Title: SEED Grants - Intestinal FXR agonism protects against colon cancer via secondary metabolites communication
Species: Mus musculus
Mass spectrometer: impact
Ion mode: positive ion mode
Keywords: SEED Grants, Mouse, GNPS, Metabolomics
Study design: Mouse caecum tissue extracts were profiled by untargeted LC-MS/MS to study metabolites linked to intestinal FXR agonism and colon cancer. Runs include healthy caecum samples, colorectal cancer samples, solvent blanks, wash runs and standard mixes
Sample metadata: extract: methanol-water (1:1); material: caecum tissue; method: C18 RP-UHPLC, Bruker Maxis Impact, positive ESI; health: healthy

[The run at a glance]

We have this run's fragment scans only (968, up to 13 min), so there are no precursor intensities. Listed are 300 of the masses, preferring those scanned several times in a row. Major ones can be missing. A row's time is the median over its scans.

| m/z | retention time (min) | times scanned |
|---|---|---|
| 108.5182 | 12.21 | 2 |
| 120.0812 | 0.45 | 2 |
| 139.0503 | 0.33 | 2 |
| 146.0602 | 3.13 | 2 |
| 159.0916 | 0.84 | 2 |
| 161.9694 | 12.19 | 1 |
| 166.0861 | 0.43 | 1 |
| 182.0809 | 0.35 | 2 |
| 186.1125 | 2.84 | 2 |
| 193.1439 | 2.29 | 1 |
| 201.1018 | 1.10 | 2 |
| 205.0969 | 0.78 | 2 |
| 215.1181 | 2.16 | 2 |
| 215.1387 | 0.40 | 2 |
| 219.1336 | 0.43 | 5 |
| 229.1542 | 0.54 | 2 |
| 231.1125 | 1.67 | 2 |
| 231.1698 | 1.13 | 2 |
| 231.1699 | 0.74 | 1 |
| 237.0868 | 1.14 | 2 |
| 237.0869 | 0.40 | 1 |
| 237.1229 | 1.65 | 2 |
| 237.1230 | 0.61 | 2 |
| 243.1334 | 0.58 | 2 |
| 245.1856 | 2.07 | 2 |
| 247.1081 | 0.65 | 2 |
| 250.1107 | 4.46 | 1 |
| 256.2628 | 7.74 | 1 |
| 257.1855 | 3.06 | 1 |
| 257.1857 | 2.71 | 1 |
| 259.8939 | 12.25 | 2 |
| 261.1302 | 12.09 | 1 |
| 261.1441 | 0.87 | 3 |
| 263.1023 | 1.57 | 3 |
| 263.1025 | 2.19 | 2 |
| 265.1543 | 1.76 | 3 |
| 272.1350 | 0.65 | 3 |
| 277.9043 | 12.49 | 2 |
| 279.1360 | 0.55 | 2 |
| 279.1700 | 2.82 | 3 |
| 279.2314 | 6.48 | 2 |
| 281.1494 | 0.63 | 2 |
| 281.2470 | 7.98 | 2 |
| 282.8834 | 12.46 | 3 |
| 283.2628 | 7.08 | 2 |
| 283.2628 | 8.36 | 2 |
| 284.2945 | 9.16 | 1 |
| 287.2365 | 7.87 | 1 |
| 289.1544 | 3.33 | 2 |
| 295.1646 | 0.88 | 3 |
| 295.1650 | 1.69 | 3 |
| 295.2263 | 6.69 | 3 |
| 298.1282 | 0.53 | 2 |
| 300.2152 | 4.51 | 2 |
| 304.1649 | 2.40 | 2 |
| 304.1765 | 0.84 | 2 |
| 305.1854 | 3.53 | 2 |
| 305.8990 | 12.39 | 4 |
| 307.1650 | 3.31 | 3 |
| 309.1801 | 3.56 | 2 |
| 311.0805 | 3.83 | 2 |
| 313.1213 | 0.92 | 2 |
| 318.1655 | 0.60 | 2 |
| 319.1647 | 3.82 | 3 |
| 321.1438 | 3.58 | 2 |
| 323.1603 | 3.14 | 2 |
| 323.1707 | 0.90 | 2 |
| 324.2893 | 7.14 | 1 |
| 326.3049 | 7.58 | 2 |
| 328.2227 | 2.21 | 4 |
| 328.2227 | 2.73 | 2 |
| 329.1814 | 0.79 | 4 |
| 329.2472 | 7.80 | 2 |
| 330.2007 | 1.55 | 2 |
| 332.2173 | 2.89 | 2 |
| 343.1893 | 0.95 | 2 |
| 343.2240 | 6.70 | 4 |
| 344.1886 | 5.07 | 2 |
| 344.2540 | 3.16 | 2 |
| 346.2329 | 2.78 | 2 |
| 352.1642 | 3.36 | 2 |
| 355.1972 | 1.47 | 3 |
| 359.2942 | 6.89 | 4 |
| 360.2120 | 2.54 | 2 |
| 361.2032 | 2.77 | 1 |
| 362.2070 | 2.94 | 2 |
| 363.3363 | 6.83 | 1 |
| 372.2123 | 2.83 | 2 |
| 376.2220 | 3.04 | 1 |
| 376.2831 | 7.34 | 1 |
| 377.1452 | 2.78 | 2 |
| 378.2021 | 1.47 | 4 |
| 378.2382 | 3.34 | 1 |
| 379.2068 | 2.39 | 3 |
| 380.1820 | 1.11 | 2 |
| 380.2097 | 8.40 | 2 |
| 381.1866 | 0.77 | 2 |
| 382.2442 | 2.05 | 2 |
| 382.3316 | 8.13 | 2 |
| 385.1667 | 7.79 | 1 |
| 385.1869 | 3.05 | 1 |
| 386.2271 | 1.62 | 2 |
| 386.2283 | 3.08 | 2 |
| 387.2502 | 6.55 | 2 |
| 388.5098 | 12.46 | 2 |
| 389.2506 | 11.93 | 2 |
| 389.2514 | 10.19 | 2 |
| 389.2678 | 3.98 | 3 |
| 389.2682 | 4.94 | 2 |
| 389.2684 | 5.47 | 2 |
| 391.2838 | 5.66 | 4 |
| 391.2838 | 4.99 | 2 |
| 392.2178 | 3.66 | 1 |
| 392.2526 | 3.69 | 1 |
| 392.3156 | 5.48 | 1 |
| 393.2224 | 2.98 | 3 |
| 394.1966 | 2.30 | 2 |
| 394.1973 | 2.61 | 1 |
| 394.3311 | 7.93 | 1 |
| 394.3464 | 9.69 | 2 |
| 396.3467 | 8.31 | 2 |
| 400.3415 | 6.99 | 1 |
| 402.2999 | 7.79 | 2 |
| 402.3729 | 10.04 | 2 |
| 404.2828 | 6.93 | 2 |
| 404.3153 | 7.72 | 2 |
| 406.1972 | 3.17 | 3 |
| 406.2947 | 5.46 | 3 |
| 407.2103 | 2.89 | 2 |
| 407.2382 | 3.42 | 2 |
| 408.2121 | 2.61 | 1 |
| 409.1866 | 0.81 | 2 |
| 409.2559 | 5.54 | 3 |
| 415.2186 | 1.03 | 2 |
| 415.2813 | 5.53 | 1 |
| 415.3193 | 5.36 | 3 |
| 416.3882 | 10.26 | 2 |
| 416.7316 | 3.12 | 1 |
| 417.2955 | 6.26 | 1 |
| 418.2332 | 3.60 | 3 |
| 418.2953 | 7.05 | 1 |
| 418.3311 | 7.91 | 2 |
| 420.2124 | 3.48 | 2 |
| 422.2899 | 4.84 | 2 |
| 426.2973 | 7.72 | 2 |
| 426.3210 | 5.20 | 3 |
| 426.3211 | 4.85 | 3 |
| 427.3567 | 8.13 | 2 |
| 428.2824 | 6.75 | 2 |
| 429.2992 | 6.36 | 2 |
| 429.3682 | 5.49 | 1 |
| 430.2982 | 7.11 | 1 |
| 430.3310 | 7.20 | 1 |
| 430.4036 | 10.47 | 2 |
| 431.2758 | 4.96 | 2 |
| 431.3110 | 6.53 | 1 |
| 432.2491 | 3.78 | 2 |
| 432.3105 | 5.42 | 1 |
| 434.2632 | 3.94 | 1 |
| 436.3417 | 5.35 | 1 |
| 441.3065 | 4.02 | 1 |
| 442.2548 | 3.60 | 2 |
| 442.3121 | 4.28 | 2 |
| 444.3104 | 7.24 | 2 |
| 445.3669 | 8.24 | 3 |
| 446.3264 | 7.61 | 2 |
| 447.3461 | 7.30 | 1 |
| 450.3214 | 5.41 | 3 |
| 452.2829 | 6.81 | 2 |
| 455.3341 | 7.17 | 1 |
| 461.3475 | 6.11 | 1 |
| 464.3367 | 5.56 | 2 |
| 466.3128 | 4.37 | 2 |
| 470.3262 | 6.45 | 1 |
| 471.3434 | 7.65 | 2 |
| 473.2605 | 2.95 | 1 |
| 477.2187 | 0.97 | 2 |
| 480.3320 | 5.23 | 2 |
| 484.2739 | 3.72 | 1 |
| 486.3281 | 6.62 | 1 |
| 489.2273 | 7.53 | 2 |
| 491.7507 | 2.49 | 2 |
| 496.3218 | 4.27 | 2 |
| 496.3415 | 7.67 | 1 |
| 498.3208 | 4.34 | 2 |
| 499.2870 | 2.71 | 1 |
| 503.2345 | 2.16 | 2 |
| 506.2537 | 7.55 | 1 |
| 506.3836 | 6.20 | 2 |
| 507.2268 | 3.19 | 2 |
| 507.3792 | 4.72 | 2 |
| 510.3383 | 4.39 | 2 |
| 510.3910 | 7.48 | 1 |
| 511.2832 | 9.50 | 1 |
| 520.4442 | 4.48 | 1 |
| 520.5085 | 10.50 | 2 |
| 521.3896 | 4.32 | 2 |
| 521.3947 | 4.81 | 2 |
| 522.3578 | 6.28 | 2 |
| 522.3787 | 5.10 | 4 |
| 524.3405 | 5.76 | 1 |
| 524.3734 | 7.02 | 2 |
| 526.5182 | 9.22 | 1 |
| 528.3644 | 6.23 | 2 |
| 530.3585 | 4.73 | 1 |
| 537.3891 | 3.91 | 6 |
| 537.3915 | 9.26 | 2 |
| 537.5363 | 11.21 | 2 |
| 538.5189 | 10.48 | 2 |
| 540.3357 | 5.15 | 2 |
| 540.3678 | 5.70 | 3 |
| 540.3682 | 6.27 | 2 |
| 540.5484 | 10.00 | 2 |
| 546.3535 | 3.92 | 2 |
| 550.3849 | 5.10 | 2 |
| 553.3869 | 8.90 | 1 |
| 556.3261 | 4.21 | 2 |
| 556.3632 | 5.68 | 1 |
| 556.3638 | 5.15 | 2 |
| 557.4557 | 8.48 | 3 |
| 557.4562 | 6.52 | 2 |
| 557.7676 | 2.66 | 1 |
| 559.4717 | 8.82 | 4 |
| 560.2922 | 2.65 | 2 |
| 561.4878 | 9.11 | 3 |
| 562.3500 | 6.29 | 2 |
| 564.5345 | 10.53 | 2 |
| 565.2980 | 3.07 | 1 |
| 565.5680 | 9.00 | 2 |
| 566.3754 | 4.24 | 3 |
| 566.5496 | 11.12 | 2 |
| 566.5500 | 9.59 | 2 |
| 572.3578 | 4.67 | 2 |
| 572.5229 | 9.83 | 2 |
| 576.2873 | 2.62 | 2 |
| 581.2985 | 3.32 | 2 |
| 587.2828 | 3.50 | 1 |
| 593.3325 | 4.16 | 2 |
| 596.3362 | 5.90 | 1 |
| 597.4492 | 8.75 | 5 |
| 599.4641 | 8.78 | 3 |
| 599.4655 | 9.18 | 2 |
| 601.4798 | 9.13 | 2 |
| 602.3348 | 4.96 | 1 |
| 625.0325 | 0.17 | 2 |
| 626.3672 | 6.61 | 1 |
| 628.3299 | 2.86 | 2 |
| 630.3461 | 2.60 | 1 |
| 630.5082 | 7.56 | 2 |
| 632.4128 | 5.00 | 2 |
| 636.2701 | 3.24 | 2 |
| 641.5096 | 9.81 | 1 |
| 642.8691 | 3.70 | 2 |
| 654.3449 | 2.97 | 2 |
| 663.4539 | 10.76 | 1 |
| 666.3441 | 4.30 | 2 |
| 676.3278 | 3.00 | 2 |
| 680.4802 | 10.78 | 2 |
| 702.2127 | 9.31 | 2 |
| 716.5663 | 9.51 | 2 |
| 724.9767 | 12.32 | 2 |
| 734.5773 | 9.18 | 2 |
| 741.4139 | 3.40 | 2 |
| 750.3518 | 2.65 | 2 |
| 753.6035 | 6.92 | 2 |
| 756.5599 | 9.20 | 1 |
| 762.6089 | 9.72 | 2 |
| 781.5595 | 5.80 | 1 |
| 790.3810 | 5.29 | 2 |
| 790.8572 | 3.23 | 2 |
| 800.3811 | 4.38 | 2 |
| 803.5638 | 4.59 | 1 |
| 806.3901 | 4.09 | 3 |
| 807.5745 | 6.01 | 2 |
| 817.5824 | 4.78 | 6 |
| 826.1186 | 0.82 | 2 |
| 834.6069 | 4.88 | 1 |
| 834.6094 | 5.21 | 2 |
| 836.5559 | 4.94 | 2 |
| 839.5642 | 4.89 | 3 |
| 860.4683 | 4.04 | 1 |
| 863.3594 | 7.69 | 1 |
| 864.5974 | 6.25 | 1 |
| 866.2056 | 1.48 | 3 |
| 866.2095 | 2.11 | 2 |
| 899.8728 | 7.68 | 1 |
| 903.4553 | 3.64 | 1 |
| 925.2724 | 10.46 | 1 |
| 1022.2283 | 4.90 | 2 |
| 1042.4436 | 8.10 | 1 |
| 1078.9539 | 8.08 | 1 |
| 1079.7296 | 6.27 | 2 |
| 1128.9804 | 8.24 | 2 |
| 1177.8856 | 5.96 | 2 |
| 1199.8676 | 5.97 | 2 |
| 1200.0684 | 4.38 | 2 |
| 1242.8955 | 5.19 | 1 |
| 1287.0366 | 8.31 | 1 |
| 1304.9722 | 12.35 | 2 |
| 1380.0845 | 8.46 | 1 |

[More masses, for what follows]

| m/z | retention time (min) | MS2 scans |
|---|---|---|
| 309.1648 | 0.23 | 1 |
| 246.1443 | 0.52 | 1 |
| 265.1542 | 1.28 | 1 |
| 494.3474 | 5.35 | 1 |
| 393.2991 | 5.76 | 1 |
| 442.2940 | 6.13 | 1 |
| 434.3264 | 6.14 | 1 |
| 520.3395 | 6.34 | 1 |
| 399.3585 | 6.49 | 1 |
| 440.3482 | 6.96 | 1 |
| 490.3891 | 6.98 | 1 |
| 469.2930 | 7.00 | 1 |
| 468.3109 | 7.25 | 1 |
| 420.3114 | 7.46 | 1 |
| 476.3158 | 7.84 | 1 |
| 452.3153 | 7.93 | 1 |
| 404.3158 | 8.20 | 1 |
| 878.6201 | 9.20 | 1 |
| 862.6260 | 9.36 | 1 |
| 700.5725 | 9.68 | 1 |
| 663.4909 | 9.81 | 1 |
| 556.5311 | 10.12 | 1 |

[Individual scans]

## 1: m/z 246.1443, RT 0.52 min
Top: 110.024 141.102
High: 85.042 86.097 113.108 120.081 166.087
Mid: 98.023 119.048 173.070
[M+H]+ of C10H19N3O4; a weak lead is Asn-Leu, CC(C)CC(NC(=O)C(N)CC(N)=O)C(=O)O or something close to it. A better scan would help confirm this. Estimated probability 0.51.
Annotated peaks:
166.087 C9H12NO2+
141.102 C7H13N2O+
120.081 C8H10N+
119.048 C6H5N3+•
113.108 C6H13N2+
110.024 C5H4NO2+
98.023 C4H4NO2+
86.097 C5H12N+

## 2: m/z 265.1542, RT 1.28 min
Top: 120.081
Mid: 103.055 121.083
Likely Phenylalanylvaline, CC(C)C(NC(=O)C(N)Cc1ccccc1)C(=O)O or a close isomer (C14H20N2O3, [M+H]+). Estimated probability 0.83.
Annotated peaks:
120.081 C8H10N+
Chance of each structure for C14H20N2O3 [M+H]+:
39% Phenylalanylvaline, CC(C)C(NC(=O)C(N)Cc1ccccc1)C(=O)O
61% other

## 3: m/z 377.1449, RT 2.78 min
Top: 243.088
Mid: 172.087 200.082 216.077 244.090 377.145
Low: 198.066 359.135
Putatively Riboflavin (C17H20N4O6, [M+H]+): Cc1cc2nc3c(=O)[nH]c(=O)nc-3n(CC(O)C(O)C(O)CO)c2cc1C.
Annotated peaks:
377.145 C17H21N4O6+ precursor
359.135 C17H19N4O5+ loss of H2O
243.088 C12H11N4O2+
200.082 C11H10N3O+
198.066 C11H8N3O+
172.087 C10H10N3+

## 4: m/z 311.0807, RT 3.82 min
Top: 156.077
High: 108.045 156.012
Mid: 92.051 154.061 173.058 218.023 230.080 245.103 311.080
Likely Sulfadimethoxine, COc1cc(NS(=O)(=O)c2ccc(N)cc2)nc(OC)n1 (C12H14N4O4S, [M+H]+). Estimated probability 0.78. Class: Benzene and substituted derivatives.
Annotated peaks:
311.080 C12H15N4O4S+ precursor
245.103 C12H13N4O2+ loss of H2O2S
218.023 C6H8N3O4S+ loss of C6H7N
173.058 C9H7N3O+•
156.077 C6H10N3O2+
156.012 C6H6NO2S+
154.061 C6H8N3O2+
108.045 C6H6NO+
Chance of each structure for C12H14N4O4S [M+H]+:
78% Sulfadimethoxine, COc1cc(NS(=O)(=O)c2ccc(N)cc2)nc(OC)n1
9% sulphamoprine, COc1cc(OC)nc(NS(=O)(=O)c2ccc(N)cc2)n1
5% Sulfadoxine, COc1ncnc(NS(=O)(=O)c2ccc(N)cc2)c1OC
8% other

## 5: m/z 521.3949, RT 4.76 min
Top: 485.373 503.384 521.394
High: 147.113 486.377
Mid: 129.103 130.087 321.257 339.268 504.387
Putatively Lys-DCA (C30H52N2O5, [M+H]+): CC(CCC(=O)NC(CCCCN)C(=O)O)C1CCC2C3CCC4CC(O)CCC4(C)C3CC(O)C12C Ambiguous: Lys-CDCA (CC(CCC(=O)NC(CCCCN)C(=O)O)C1CCC2C3C(O)CC4CC(O)CCC4(C)C3CCC12C) fits too.
Annotated peaks:
521.394 C30H53N2O5+ precursor
503.384 C30H51N2O4+ loss of H2O
485.373 C30H49N2O3+ loss of 2 H2O
147.113 C6H15N2O2+
130.087 C6H12NO2+
129.103 C6H13N2O+

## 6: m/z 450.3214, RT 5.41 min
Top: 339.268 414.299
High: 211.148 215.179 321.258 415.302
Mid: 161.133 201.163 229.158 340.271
Likely Glycoursodeoxycholic acid, CC(CCC(=O)NCC(=O)O)C1CCC2C3C(O)CC4CC(O)CCC4(C)C3CCC12C (C26H43NO5, [M+H]+). Estimated probability 0.82.
Annotated peaks:
414.299 C26H40NO3+ loss of 2 H2O
339.268 C24H35O+
321.258 C24H33+
229.158 C16H21O+
215.179 C16H23+
211.148 C16H19+
201.163 C15H21+
161.133 C12H17+
Chance of each structure for C26H43NO5 [M+H]+:
82% Glycoursodeoxycholic acid, CC(CCC(=O)NCC(=O)O)C1CCC2C3C(O)CC4CC(O)CCC4(C)C3CCC12C
3% glycodeoxycholic acid, CC(CCC(=O)NCC(=O)O)C1CCC2C3CCC4CC(O)CCC4(C)C3CC(O)C12C
15% other

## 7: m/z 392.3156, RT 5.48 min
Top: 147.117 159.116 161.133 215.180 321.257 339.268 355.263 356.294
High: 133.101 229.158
[M+H]+ of C24H41NO3; a weak lead is CC(CCC(N)=O)C1CCC2C3CCC4CC(O)CCC4(C)C3CC(O)C12C or something close to it. Estimated probability 0.52.
Annotated peaks:
356.294 C24H38NO+ loss of 2 H2O
339.268 C24H35O+ loss of 2 H2O + NH3
321.257 C24H33+
215.180 C16H23+
161.133 C12H17+
159.116 C12H15+
147.117 C11H15+
133.101 C10H13+
Chance of each structure for C24H41NO3 [M+H]+:
38% CC(CCC(N)=O)C1CCC2C3CCC4CC(O)CCC4(C)C3CC(O)C12C
11% CC(CCC(N)=O)C1CCC2C3C(O)CC4CC(O)CCC4(C)C3CCC12C
51% other

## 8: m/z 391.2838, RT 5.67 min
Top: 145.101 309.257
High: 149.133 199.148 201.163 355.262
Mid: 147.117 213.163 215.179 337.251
[M+H]+ of 12-Ketolithocholic acid (C24H38O4); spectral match. CC(CCC(=O)O)C1CCC2C3CCC4CC(O)CCC4(C)C3CC(=O)C12C Stereochemistry is not determined.
Annotated peaks:
355.262 C24H35O2+ loss of 2 H2O
309.257 C23H33+
215.179 C16H23+
213.163 C16H21+
201.163 C15H21+
199.148 C15H19+
149.133 C11H17+
147.117 C11H15+
145.101 C11H13+

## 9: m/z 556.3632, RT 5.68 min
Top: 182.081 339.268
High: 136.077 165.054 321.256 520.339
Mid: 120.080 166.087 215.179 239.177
[M+H]+ of C33H49NO6: Tyr-DCA, CC(CCC(=O)NC(Cc1ccc(O)cc1)C(=O)O)C1CCC2C3CCC4CC(O)CCC4(C)C3CC(O)C12C, or an isomer much like it. Estimated probability 0.93.
Annotated peaks:
339.268 C24H35O+
215.179 C16H23+
182.081 C9H12NO3+
165.054 C9H9O3+
120.080 C8H10N+
Chance of each structure for C33H49NO6 [M+H]+:
42% Tyr-DCA, CC(CCC(=O)NC(Cc1ccc(O)cc1)C(=O)O)C1CCC2C3CCC4CC(O)CCC4(C)C3CC(O)C12C
8% Tyr-CDCA, CC(CCC(=O)NC(Cc1ccc(O)cc1)C(=O)O)C1CCC2C3C(O)CC4CC(O)CCC4(C)C3CCC12C
50% other

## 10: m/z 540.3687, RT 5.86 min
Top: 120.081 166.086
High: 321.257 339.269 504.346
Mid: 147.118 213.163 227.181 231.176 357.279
Putatively Phe-DCA (C33H49NO5, [M+H]+): CC(CCC(=O)NC(Cc1ccccc1)C(=O)O)C1CCC2C3CCC4CC(O)CCC4(C)C3CC(O)C12C Ambiguous: Phenylalanine conjugated chenodeoxycholic acid (CC(CCC(=O)NC(Cc1ccccc1)C(=O)O)C1CCC2C3C(O)CC4CC(O)CCC4(C)C3CCC12C) fits too.
Annotated peaks:
504.346 C33H46NO3+ loss of 2 H2O
339.269 C24H35O+
321.257 C24H33+
166.086 C9H12NO2+
147.118 C11H15+
120.081 C8H10N+

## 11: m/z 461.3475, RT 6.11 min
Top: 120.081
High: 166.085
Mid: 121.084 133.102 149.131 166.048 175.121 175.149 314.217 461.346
A weak lead: FA 20:4 amide of arginine, C26H44N4O3, [M+H]+. A better scan would help confirm this. Estimated probability 0.66.
Annotated peaks:
133.102 C10H13+
120.081 C8H10N+

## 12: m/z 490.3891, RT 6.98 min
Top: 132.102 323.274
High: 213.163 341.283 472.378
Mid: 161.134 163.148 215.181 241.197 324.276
[M+H]+ of C30H51NO4; a weak lead is isoleucinolithocholic acid, CCC(C)C(NC(=O)CCC(C)C1CCC2C3CCC4CC(O)CCC4(C)C3CCC12C)C(=O)O or something close to it. A better scan would help confirm this. Estimated probability 0.55.
Annotated peaks:
472.378 C30H50NO3+ loss of H2O
341.283 C24H37O+
163.148 C12H19+
132.102 C6H14NO2+
Chance of each structure for C30H51NO4 [M+H]+:
14% isoleucinolithocholic acid, CCC(C)C(NC(=O)CCC(C)C1CCC2C3CCC4CC(O)CCC4(C)C3CCC12C)C(=O)O
9% leucinolithocholic acid, CC(C)CC(NC(=O)CCC(C)C1CCC2C3CCC4CC(O)CCC4(C)C3CCC12C)C(=O)O
77% other

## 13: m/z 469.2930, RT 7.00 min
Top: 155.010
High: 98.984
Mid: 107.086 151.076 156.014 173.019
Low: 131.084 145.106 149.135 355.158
A weak lead: LPG O-16:1, C22H45O8P, [M+H]+. Estimated probability 0.56.
Annotated peaks:
155.010 C3H8O5P+
151.076 C9H11O2+
107.086 C8H11+
98.984 H4O4P+

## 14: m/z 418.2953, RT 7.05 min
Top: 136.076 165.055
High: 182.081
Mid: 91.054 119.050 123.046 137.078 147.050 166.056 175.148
Probably FA 16:1 amide of tyrosine, C25H39NO4, as [M+H]+. Estimated probability 0.76.
Annotated peaks:
182.081 C9H12NO3+
175.148 C13H19+
165.055 C9H9O3+
136.076 C8H10NO+
119.050 C8H7O+
91.054 C7H7+

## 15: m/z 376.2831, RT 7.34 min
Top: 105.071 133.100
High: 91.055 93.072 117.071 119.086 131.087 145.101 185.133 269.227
Probably FA 20:4 amide of alanine, C23H37NO3, as [M+H]+. A better scan would help confirm this. Estimated probability 0.83.
Annotated peaks:
269.227 C20H29+
185.133 C14H17+
145.101 C11H13+
133.100 C10H13+
119.086 C9H11+
117.071 C9H9+
105.071 C8H9+

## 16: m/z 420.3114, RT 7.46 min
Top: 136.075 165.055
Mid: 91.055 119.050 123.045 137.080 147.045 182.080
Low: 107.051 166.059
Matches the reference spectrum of Tyr-C16:0. Formula C25H41NO4, ion [M+H]+, structure CCCCCCCCCCCCCCCC(=O)NC(Cc1ccc(O)cc1)C(=O)O. The spectrum does not place double bonds or branches.
Annotated peaks:
182.080 C9H12NO3+
165.055 C9H9O3+
147.045 C9H7O2+
136.075 C8H10NO+
123.045 C7H7O2+

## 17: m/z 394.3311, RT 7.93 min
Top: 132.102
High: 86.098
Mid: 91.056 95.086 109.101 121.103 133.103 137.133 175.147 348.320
Probably FA 18:2 amide of leucine, C24H43NO3, as [M+H]+. A better scan would help confirm this. Estimated probability 0.71.
Annotated peaks:
175.147 C13H19+
137.133 C10H17+
132.102 C6H14NO2+
109.101 C8H13+
95.086 C7H11+

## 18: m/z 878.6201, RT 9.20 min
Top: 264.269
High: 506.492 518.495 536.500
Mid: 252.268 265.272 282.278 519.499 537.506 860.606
A weak lead: Hex2Cer 34:1;O3, C46H87NO14, [M+H]+. Estimated probability 0.86.
Annotated peaks:
860.606 C46H86NO13+ loss of H2O
518.495 C34H64NO2+
506.492 C33H64NO2+
264.269 C18H34N+
252.268 C17H34N+

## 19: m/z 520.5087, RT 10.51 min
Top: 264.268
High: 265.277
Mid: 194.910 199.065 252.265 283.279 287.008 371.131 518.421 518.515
Lipid: Cer 18:1;O2/16:0 (C34H67NO3, [M+H-H2O]+). Double-bond positions are not determined.
Annotated peaks:
264.268 C18H34N+

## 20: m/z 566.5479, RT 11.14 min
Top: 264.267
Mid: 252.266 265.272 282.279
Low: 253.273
ceramide; Cer 18:1;O2/18:0; C36H71NO3; [M+H]+. Double-bond positions are not determined.
Annotated peaks:
282.279 C18H36NO+

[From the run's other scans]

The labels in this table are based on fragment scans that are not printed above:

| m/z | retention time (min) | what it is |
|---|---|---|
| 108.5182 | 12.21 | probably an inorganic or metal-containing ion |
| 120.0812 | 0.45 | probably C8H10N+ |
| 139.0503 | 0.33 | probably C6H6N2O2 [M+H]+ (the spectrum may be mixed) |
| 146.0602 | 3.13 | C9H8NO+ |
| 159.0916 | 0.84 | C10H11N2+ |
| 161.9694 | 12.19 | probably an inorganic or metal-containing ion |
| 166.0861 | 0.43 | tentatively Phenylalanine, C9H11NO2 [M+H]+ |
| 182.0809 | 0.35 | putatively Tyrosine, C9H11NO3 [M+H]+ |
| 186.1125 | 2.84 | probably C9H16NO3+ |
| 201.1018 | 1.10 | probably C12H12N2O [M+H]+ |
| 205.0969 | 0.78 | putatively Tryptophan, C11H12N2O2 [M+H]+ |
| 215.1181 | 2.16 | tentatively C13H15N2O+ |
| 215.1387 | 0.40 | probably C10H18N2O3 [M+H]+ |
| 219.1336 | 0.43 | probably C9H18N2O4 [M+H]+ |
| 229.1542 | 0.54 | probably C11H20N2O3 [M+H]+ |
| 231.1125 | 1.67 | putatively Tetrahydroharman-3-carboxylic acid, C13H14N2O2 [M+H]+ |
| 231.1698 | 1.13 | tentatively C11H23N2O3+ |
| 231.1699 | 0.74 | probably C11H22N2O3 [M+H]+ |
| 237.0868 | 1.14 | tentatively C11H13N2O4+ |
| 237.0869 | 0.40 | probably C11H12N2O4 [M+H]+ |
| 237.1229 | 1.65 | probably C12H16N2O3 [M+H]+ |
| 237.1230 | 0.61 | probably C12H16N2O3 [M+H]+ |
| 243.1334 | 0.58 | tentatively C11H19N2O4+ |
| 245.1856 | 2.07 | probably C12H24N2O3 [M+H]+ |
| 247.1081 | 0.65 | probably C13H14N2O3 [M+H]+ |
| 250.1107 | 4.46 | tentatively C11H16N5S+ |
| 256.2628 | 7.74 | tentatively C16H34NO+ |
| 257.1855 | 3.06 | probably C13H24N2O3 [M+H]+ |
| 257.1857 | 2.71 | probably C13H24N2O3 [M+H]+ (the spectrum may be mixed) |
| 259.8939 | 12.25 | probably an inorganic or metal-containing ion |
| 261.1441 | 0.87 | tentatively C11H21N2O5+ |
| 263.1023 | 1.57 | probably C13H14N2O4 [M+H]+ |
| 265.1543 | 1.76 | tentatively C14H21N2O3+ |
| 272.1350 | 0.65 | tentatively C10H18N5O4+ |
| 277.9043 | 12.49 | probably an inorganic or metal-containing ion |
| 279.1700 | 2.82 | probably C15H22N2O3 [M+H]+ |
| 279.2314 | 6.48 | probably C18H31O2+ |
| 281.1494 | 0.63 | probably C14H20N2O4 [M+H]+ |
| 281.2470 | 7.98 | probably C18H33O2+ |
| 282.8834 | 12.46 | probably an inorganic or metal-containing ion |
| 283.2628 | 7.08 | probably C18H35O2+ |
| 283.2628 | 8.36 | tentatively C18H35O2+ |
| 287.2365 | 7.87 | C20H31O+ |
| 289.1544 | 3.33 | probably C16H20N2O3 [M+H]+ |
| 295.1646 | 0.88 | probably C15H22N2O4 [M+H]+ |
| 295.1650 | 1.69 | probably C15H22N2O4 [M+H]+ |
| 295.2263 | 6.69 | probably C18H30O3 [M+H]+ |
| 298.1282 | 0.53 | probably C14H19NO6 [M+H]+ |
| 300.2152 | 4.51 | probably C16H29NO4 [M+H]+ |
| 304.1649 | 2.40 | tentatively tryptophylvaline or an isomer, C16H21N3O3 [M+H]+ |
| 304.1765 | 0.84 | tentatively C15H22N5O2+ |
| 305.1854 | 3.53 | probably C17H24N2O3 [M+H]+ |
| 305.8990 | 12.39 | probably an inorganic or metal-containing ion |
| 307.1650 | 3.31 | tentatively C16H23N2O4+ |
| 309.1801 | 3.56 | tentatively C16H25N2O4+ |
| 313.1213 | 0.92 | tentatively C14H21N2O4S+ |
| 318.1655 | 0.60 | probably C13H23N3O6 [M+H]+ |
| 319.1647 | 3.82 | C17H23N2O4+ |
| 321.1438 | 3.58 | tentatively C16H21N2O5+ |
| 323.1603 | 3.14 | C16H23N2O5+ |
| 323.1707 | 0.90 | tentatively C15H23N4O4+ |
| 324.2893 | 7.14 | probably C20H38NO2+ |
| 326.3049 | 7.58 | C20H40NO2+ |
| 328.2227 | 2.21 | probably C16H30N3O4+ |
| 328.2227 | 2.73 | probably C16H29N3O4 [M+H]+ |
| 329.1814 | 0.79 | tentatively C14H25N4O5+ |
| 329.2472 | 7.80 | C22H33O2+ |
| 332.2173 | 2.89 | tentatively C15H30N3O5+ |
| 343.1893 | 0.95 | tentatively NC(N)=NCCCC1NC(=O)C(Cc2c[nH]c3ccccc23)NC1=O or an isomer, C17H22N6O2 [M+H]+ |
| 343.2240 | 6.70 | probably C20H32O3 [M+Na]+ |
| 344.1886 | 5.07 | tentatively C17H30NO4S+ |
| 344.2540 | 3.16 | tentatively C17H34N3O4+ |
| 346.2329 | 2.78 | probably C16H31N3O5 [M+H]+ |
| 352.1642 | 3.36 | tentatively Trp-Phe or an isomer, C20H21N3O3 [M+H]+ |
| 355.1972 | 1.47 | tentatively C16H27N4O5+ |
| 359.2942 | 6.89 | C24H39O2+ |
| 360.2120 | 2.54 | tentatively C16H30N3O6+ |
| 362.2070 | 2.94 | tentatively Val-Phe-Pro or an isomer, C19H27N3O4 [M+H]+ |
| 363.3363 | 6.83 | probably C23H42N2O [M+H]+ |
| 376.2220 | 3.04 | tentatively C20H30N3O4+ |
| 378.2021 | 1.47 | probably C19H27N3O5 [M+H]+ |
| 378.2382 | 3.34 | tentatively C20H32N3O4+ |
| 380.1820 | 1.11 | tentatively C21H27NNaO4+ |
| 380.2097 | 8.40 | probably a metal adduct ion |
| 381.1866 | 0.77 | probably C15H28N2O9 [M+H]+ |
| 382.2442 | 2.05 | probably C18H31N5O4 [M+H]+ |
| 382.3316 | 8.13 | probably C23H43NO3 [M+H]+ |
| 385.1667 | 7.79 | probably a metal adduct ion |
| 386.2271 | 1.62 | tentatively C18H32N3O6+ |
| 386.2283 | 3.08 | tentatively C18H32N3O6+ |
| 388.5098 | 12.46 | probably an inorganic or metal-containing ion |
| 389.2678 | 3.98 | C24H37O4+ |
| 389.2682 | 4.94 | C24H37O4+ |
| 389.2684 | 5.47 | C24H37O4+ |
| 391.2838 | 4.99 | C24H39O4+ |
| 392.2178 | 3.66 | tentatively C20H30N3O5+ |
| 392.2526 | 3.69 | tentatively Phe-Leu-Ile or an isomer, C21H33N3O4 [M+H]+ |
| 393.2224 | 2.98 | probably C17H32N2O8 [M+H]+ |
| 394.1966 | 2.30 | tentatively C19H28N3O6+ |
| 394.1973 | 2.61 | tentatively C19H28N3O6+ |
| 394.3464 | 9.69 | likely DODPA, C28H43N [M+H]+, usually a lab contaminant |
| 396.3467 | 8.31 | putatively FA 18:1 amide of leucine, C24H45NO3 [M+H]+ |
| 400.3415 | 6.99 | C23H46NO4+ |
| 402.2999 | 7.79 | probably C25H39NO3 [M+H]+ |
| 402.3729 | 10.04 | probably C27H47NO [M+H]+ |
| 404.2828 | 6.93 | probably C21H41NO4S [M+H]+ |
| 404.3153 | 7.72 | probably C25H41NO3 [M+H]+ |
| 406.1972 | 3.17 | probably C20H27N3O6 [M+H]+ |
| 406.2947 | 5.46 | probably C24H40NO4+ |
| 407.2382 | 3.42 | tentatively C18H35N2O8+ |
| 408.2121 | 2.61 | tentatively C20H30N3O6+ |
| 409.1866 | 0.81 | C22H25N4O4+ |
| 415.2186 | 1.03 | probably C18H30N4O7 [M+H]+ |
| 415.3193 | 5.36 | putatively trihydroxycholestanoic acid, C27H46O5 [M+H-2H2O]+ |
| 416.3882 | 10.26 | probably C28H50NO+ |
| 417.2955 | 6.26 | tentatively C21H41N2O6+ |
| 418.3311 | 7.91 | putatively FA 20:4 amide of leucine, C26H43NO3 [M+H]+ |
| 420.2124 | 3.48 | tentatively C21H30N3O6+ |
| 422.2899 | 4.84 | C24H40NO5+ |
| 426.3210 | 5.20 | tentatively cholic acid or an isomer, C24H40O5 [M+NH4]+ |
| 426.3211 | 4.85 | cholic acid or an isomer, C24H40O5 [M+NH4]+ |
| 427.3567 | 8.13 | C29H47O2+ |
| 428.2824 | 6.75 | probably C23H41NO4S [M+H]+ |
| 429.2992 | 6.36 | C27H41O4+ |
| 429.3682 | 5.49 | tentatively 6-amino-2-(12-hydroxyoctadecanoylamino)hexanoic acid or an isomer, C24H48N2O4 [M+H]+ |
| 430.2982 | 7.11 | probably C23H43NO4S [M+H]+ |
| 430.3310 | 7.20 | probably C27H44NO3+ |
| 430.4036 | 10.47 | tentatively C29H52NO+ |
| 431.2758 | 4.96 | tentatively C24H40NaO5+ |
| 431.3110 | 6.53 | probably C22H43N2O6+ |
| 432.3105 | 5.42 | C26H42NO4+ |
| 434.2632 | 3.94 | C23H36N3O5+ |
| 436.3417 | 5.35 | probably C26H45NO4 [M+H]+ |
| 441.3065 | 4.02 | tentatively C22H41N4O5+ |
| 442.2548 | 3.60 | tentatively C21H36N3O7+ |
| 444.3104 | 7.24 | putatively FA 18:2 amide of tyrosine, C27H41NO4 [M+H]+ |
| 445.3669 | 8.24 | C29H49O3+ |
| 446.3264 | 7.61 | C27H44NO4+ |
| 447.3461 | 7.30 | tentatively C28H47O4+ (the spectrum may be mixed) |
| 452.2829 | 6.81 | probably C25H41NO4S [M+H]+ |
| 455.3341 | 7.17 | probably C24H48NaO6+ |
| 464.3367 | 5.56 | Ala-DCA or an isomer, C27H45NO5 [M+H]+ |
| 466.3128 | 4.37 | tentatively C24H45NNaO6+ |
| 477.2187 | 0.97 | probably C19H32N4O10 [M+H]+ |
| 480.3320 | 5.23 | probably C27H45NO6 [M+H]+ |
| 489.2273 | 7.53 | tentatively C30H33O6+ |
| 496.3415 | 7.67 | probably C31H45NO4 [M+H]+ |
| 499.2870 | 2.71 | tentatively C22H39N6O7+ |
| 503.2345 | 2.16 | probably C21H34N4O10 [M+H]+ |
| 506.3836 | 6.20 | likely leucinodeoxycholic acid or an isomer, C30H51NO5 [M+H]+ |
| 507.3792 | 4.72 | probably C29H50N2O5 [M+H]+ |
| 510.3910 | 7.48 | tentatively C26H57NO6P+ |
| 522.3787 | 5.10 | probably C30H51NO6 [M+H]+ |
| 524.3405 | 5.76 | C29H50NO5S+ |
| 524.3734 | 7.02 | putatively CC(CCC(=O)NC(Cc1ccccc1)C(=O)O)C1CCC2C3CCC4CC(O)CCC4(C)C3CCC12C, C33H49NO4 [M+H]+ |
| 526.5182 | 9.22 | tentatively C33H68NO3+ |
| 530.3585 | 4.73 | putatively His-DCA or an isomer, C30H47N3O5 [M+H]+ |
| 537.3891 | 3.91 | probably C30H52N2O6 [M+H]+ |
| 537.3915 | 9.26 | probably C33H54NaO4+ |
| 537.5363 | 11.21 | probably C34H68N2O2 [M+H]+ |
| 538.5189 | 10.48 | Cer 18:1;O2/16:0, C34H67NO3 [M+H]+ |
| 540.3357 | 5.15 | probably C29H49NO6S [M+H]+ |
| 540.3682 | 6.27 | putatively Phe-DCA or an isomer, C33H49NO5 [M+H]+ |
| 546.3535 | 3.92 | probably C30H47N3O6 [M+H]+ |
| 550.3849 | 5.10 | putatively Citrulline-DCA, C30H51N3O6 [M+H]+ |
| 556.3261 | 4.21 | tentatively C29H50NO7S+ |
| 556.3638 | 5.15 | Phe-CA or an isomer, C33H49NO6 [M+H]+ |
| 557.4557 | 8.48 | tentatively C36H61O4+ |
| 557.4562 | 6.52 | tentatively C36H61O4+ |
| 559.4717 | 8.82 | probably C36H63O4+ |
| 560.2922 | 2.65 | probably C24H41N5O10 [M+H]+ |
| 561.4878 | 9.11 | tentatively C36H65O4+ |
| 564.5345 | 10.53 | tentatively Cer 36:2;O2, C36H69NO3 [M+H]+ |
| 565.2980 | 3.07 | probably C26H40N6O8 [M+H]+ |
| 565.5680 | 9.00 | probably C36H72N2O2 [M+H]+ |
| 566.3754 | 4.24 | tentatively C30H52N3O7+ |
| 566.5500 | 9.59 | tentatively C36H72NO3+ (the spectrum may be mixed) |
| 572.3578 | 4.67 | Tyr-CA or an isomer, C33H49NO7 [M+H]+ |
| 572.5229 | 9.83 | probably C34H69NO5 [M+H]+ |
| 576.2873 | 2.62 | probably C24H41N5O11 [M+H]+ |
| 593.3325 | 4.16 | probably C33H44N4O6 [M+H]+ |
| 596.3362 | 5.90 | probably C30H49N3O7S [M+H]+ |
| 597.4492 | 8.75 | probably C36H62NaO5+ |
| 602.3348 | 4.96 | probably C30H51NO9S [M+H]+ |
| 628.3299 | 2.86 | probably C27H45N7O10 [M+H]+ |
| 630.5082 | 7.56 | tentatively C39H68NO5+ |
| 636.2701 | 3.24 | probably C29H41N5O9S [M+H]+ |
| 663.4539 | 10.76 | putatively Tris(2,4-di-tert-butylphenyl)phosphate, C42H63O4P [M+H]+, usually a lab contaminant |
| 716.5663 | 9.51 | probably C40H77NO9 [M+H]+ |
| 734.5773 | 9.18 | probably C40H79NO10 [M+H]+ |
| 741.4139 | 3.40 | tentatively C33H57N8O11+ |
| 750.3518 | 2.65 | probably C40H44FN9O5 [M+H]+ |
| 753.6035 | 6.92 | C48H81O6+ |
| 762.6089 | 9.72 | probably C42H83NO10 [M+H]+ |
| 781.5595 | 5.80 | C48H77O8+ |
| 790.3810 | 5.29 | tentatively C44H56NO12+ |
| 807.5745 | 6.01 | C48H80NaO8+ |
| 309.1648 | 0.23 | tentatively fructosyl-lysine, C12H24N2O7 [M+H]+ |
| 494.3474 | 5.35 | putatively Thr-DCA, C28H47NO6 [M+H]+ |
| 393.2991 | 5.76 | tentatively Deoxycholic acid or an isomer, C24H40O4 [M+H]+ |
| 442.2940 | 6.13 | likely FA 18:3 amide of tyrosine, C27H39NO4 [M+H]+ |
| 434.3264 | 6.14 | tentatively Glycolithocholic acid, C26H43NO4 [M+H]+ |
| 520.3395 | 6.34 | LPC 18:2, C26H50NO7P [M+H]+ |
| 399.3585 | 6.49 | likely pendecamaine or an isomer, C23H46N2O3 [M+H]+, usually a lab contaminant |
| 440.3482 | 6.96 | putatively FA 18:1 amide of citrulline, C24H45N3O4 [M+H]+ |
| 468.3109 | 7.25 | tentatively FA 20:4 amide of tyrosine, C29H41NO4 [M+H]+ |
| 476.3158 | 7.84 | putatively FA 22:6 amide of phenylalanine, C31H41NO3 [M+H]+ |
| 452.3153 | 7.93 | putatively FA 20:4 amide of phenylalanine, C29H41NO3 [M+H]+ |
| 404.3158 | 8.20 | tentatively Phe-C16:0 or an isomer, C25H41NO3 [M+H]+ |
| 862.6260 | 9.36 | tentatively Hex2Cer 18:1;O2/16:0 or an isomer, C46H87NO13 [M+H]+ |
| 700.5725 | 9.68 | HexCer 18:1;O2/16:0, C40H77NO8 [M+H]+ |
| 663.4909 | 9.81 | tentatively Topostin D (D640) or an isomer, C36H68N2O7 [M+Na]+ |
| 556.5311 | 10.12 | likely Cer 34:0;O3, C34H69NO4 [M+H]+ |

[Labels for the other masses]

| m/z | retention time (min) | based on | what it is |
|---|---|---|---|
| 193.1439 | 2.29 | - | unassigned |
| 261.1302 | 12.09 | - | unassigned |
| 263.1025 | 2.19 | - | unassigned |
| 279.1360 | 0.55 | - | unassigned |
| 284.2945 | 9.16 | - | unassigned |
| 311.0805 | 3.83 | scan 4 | likely Sulfadimethoxine, C12H14N4O4S [M+H]+, often an added standard |
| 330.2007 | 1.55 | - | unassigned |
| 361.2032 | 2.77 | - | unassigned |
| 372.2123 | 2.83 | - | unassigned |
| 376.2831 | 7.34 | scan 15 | likely FA 20:4 amide of alanine, C23H37NO3 [M+H]+ |
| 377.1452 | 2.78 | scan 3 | putatively Riboflavin, C17H20N4O6 [M+H]+ |
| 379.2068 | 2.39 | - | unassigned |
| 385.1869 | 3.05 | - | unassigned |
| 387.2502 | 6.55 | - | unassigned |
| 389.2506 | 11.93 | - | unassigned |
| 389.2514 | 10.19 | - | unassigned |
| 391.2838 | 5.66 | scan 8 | putatively 12-Ketolithocholic acid, C24H38O4 [M+H]+ |
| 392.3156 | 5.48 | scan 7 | tentatively CC(CCC(N)=O)C1CCC2C3CCC4CC(O)CCC4(C)C3CC(O)C12C or an isomer, C24H41NO3 [M+H]+ |
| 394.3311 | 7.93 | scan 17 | likely FA 18:2 amide of leucine, C24H43NO3 [M+H]+ |
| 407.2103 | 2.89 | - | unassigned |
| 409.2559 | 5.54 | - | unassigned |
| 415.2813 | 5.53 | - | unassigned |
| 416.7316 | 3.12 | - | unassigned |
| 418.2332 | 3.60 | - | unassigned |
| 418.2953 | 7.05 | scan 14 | likely FA 16:1 amide of tyrosine, C25H39NO4 [M+H]+ |
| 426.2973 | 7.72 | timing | probably [M+Na]+ of the molecule that gives 404.3153 (C25H41NO3) |
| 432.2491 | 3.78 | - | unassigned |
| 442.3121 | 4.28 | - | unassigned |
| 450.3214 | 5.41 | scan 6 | likely Glycoursodeoxycholic acid, C26H43NO5 [M+H]+ |
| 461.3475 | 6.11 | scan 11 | tentatively FA 20:4 amide of arginine, C26H44N4O3 [M+H]+ |
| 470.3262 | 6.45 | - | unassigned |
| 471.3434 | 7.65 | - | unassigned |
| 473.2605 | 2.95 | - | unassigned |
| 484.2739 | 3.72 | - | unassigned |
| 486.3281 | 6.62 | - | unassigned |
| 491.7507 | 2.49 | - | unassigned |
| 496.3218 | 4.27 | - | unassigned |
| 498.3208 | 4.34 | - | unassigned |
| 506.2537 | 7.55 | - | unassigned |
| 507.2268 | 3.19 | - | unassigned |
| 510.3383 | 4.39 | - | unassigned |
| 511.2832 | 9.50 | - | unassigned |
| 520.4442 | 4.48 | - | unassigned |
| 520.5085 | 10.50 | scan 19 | Cer 18:1;O2/16:0, C34H67NO3 [M+H-H2O]+ |
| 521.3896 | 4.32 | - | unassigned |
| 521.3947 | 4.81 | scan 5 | putatively Lys-DCA or an isomer, C30H52N2O5 [M+H]+ |
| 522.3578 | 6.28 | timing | probably [M+H-H2O]+ of the molecule that gives 540.3682 (putatively Phe-DCA or an isomer) |
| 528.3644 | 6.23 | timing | probably [M+Na]+ of the molecule that gives 506.3836 (likely leucinodeoxycholic acid or an isomer) |
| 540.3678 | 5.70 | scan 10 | putatively Phe-DCA or an isomer, C33H49NO5 [M+H]+ |
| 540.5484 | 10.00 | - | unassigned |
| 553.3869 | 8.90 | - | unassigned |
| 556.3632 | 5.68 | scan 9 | Tyr-DCA or an isomer, C33H49NO6 [M+H]+ |
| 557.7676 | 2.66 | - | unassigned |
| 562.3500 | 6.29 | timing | probably [M+Na]+ of the molecule that gives 540.3682 (putatively Phe-DCA or an isomer) |
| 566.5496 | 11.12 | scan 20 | Cer 18:1;O2/18:0, C36H71NO3 [M+H]+ |
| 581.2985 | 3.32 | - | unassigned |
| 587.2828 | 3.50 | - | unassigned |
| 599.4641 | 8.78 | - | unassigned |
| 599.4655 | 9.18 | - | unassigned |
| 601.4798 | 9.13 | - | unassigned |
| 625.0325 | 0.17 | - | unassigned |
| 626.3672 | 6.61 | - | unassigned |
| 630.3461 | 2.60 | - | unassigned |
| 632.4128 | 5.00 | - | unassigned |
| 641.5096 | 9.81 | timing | probably [M+H]+ of the molecule that gives 663.4909 (tentatively Topostin D (D640) or an isomer) |
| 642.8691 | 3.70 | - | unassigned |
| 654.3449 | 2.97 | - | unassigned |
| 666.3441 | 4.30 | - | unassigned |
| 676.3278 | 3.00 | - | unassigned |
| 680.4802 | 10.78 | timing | probably [M+NH4]+ of the molecule that gives 663.4539 (putatively Tris(2,4-di-tert-butylphenyl)phosphate), usually a lab contaminant |
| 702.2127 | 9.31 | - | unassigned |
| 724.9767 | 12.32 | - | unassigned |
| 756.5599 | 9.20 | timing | probably [M+Na]+ of the molecule that gives 734.5773 (C40H79NO10) |
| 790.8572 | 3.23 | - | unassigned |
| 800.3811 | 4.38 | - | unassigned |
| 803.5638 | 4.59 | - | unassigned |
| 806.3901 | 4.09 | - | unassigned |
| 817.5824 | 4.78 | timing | probably [2M+H]+ of the molecule that gives 426.3211 (cholic acid or an isomer) |
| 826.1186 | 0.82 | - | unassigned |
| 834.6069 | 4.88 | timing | probably [2M+NH4]+ of the molecule that gives 426.3211 (cholic acid or an isomer) |
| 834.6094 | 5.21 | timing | probably [2M+NH4]+ of the molecule that gives 426.3210 (tentatively cholic acid or an isomer) |
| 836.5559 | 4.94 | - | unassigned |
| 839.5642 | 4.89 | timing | probably [2M+Na]+ of the molecule that gives 426.3211 (cholic acid or an isomer) |
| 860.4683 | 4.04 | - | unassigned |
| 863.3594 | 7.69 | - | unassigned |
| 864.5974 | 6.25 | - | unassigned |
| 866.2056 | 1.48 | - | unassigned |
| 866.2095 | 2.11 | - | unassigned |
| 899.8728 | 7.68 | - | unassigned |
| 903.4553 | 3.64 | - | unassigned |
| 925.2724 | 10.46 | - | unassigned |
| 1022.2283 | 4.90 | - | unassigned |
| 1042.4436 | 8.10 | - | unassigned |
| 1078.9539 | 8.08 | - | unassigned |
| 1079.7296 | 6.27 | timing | probably [2M+H]+ of the molecule that gives 540.3682 (putatively Phe-DCA or an isomer) |
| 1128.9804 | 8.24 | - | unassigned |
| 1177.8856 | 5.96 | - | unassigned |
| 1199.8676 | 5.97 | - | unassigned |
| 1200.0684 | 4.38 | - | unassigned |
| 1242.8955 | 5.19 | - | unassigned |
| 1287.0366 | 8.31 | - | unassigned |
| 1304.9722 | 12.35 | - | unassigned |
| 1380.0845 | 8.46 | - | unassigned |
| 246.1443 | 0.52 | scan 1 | tentatively Asn-Leu or an isomer, C10H19N3O4 [M+H]+ |
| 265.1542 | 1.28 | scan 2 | likely Phenylalanylvaline or an isomer, C14H20N2O3 [M+H]+ |
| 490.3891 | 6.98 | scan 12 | tentatively isoleucinolithocholic acid or an isomer, C30H51NO4 [M+H]+ |
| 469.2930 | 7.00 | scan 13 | tentatively LPG O-16:1, C22H45O8P [M+H]+ |
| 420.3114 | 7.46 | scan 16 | putatively Tyr-C16:0 or an isomer, C25H41NO4 [M+H]+ |
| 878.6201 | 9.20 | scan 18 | tentatively Hex2Cer 34:1;O3, C46H87NO14 [M+H]+ |

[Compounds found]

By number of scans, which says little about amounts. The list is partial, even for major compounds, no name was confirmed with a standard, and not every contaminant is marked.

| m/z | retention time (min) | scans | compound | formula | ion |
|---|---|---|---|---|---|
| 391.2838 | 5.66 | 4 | putatively 12-Ketolithocholic acid | C24H38O4 | [M+H]+ |
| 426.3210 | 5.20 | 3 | tentatively cholic acid or an isomer | C24H40O5 | [M+NH4]+ |
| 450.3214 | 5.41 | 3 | likely Glycoursodeoxycholic acid | C26H43NO5 | [M+H]+ |
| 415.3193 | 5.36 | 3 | putatively trihydroxycholestanoic acid | C27H46O5 | [M+H-2H2O]+ |
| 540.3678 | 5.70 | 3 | putatively Phe-DCA or an isomer | C33H49NO5 | [M+H]+ |
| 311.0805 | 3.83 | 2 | likely Sulfadimethoxine, often an added standard | C12H14N4O4S | [M+H]+ |
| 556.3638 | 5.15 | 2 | Phe-CA or an isomer | C33H49NO6 | [M+H]+ |
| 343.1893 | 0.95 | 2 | tentatively NC(N)=NCCCC1NC(=O)C(Cc2c[nH]c3ccccc23)NC1=O or an isomer | C17H22N6O2 | [M+H]+ |
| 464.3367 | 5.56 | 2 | Ala-DCA or an isomer | C27H45NO5 | [M+H]+ |
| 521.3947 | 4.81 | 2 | putatively Lys-DCA or an isomer | C30H52N2O5 | [M+H]+ |
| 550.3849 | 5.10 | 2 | putatively Citrulline-DCA | C30H51N3O6 | [M+H]+ |
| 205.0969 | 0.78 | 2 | putatively Tryptophan | C11H12N2O2 | [M+H]+ |
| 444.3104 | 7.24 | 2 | putatively FA 18:2 amide of tyrosine | C27H41NO4 | [M+H]+ |
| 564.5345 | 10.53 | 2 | tentatively Cer 36:2;O2 | C36H69NO3 | [M+H]+ |
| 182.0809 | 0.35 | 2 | putatively Tyrosine | C9H11NO3 | [M+H]+ |
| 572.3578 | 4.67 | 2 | Tyr-CA or an isomer | C33H49NO7 | [M+H]+ |
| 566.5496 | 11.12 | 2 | Cer 18:1;O2/18:0 | C36H71NO3 | [M+H]+ |
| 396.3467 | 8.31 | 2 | putatively FA 18:1 amide of leucine | C24H45NO3 | [M+H]+ |
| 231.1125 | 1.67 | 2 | putatively Tetrahydroharman-3-carboxylic acid | C13H14N2O2 | [M+H]+ |
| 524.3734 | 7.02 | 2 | putatively CC(CCC(=O)NC(Cc1ccccc1)C(=O)O)C1CCC2C3CCC4CC(O)CCC4(C)C3CCC12C | C33H49NO4 | [M+H]+ |
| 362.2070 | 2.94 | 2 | tentatively Val-Phe-Pro or an isomer | C19H27N3O4 | [M+H]+ |
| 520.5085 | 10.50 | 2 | Cer 18:1;O2/16:0 | C34H67NO3 | [M+H-H2O]+ |
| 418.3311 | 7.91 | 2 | putatively FA 20:4 amide of leucine | C26H43NO3 | [M+H]+ |
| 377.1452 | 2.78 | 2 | putatively Riboflavin | C17H20N4O6 | [M+H]+ |
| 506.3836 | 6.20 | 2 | likely leucinodeoxycholic acid or an isomer | C30H51NO5 | [M+H]+ |
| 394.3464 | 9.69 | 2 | likely DODPA, usually a lab contaminant | C28H43N | [M+H]+ |
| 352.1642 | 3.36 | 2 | tentatively Trp-Phe or an isomer | C20H21N3O3 | [M+H]+ |
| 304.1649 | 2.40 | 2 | tentatively tryptophylvaline or an isomer | C16H21N3O3 | [M+H]+ |
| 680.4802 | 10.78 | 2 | putatively Tris(2,4-di-tert-butylphenyl)phosphate, usually a lab contaminant | C42H63O4P | probably [M+NH4]+ |
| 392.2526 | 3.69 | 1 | tentatively Phe-Leu-Ile or an isomer | C21H33N3O4 | [M+H]+ |
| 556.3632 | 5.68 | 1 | Tyr-DCA or an isomer | C33H49NO6 | [M+H]+ |
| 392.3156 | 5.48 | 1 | tentatively CC(CCC(N)=O)C1CCC2C3CCC4CC(O)CCC4(C)C3CC(O)C12C or an isomer | C24H41NO3 | [M+H]+ |
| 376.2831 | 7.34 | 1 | likely FA 20:4 amide of alanine | C23H37NO3 | [M+H]+ |
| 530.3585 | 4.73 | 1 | putatively His-DCA or an isomer | C30H47N3O5 | [M+H]+ |
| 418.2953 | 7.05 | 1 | likely FA 16:1 amide of tyrosine | C25H39NO4 | [M+H]+ |
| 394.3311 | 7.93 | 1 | likely FA 18:2 amide of leucine | C24H43NO3 | [M+H]+ |
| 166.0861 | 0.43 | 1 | tentatively Phenylalanine | C9H11NO2 | [M+H]+ |
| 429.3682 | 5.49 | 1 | tentatively 6-amino-2-(12-hydroxyoctadecanoylamino)hexanoic acid or an isomer | C24H48N2O4 | [M+H]+ |
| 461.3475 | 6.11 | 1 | tentatively FA 20:4 amide of arginine | C26H44N4O3 | [M+H]+ |
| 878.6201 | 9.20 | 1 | tentatively Hex2Cer 34:1;O3 | C46H87NO14 | [M+H]+ |
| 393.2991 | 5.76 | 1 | tentatively Deoxycholic acid or an isomer | C24H40O4 | [M+H]+ |
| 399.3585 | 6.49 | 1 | likely pendecamaine or an isomer, usually a lab contaminant | C23H46N2O3 | [M+H]+ |
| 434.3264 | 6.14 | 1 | tentatively Glycolithocholic acid | C26H43NO4 | [M+H]+ |
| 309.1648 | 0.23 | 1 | tentatively fructosyl-lysine | C12H24N2O7 | [M+H]+ |
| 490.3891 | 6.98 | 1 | tentatively isoleucinolithocholic acid or an isomer | C30H51NO4 | [M+H]+ |
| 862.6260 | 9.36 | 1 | tentatively Hex2Cer 18:1;O2/16:0 or an isomer | C46H87NO13 | [M+H]+ |
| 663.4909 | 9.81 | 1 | tentatively Topostin D (D640) or an isomer | C36H68N2O7 | [M+Na]+ |
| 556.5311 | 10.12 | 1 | likely Cer 34:0;O3 | C34H69NO4 | [M+H]+ |
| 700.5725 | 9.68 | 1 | HexCer 18:1;O2/16:0 | C40H77NO8 | [M+H]+ |
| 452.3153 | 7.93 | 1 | putatively FA 20:4 amide of phenylalanine | C29H41NO3 | [M+H]+ |
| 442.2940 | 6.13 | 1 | likely FA 18:3 amide of tyrosine | C27H39NO4 | [M+H]+ |
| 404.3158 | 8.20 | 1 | tentatively Phe-C16:0 or an isomer | C25H41NO3 | [M+H]+ |
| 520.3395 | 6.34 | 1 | LPC 18:2 | C26H50NO7P | [M+H]+ |
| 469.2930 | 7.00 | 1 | tentatively LPG O-16:1 | C22H45O8P | [M+H]+ |
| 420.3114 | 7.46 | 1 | putatively Tyr-C16:0 or an isomer | C25H41NO4 | [M+H]+ |
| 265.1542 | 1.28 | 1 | likely Phenylalanylvaline or an isomer | C14H20N2O3 | [M+H]+ |
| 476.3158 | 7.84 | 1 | putatively FA 22:6 amide of phenylalanine | C31H41NO3 | [M+H]+ |
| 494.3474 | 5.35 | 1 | putatively Thr-DCA | C28H47NO6 | [M+H]+ |
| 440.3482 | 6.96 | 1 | putatively FA 18:1 amide of citrulline | C24H45N3O4 | [M+H]+ |
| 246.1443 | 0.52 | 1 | tentatively Asn-Leu or an isomer | C10H19N3O4 | [M+H]+ |
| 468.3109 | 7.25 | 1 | tentatively FA 20:4 amide of tyrosine | C29H41NO4 | [M+H]+ |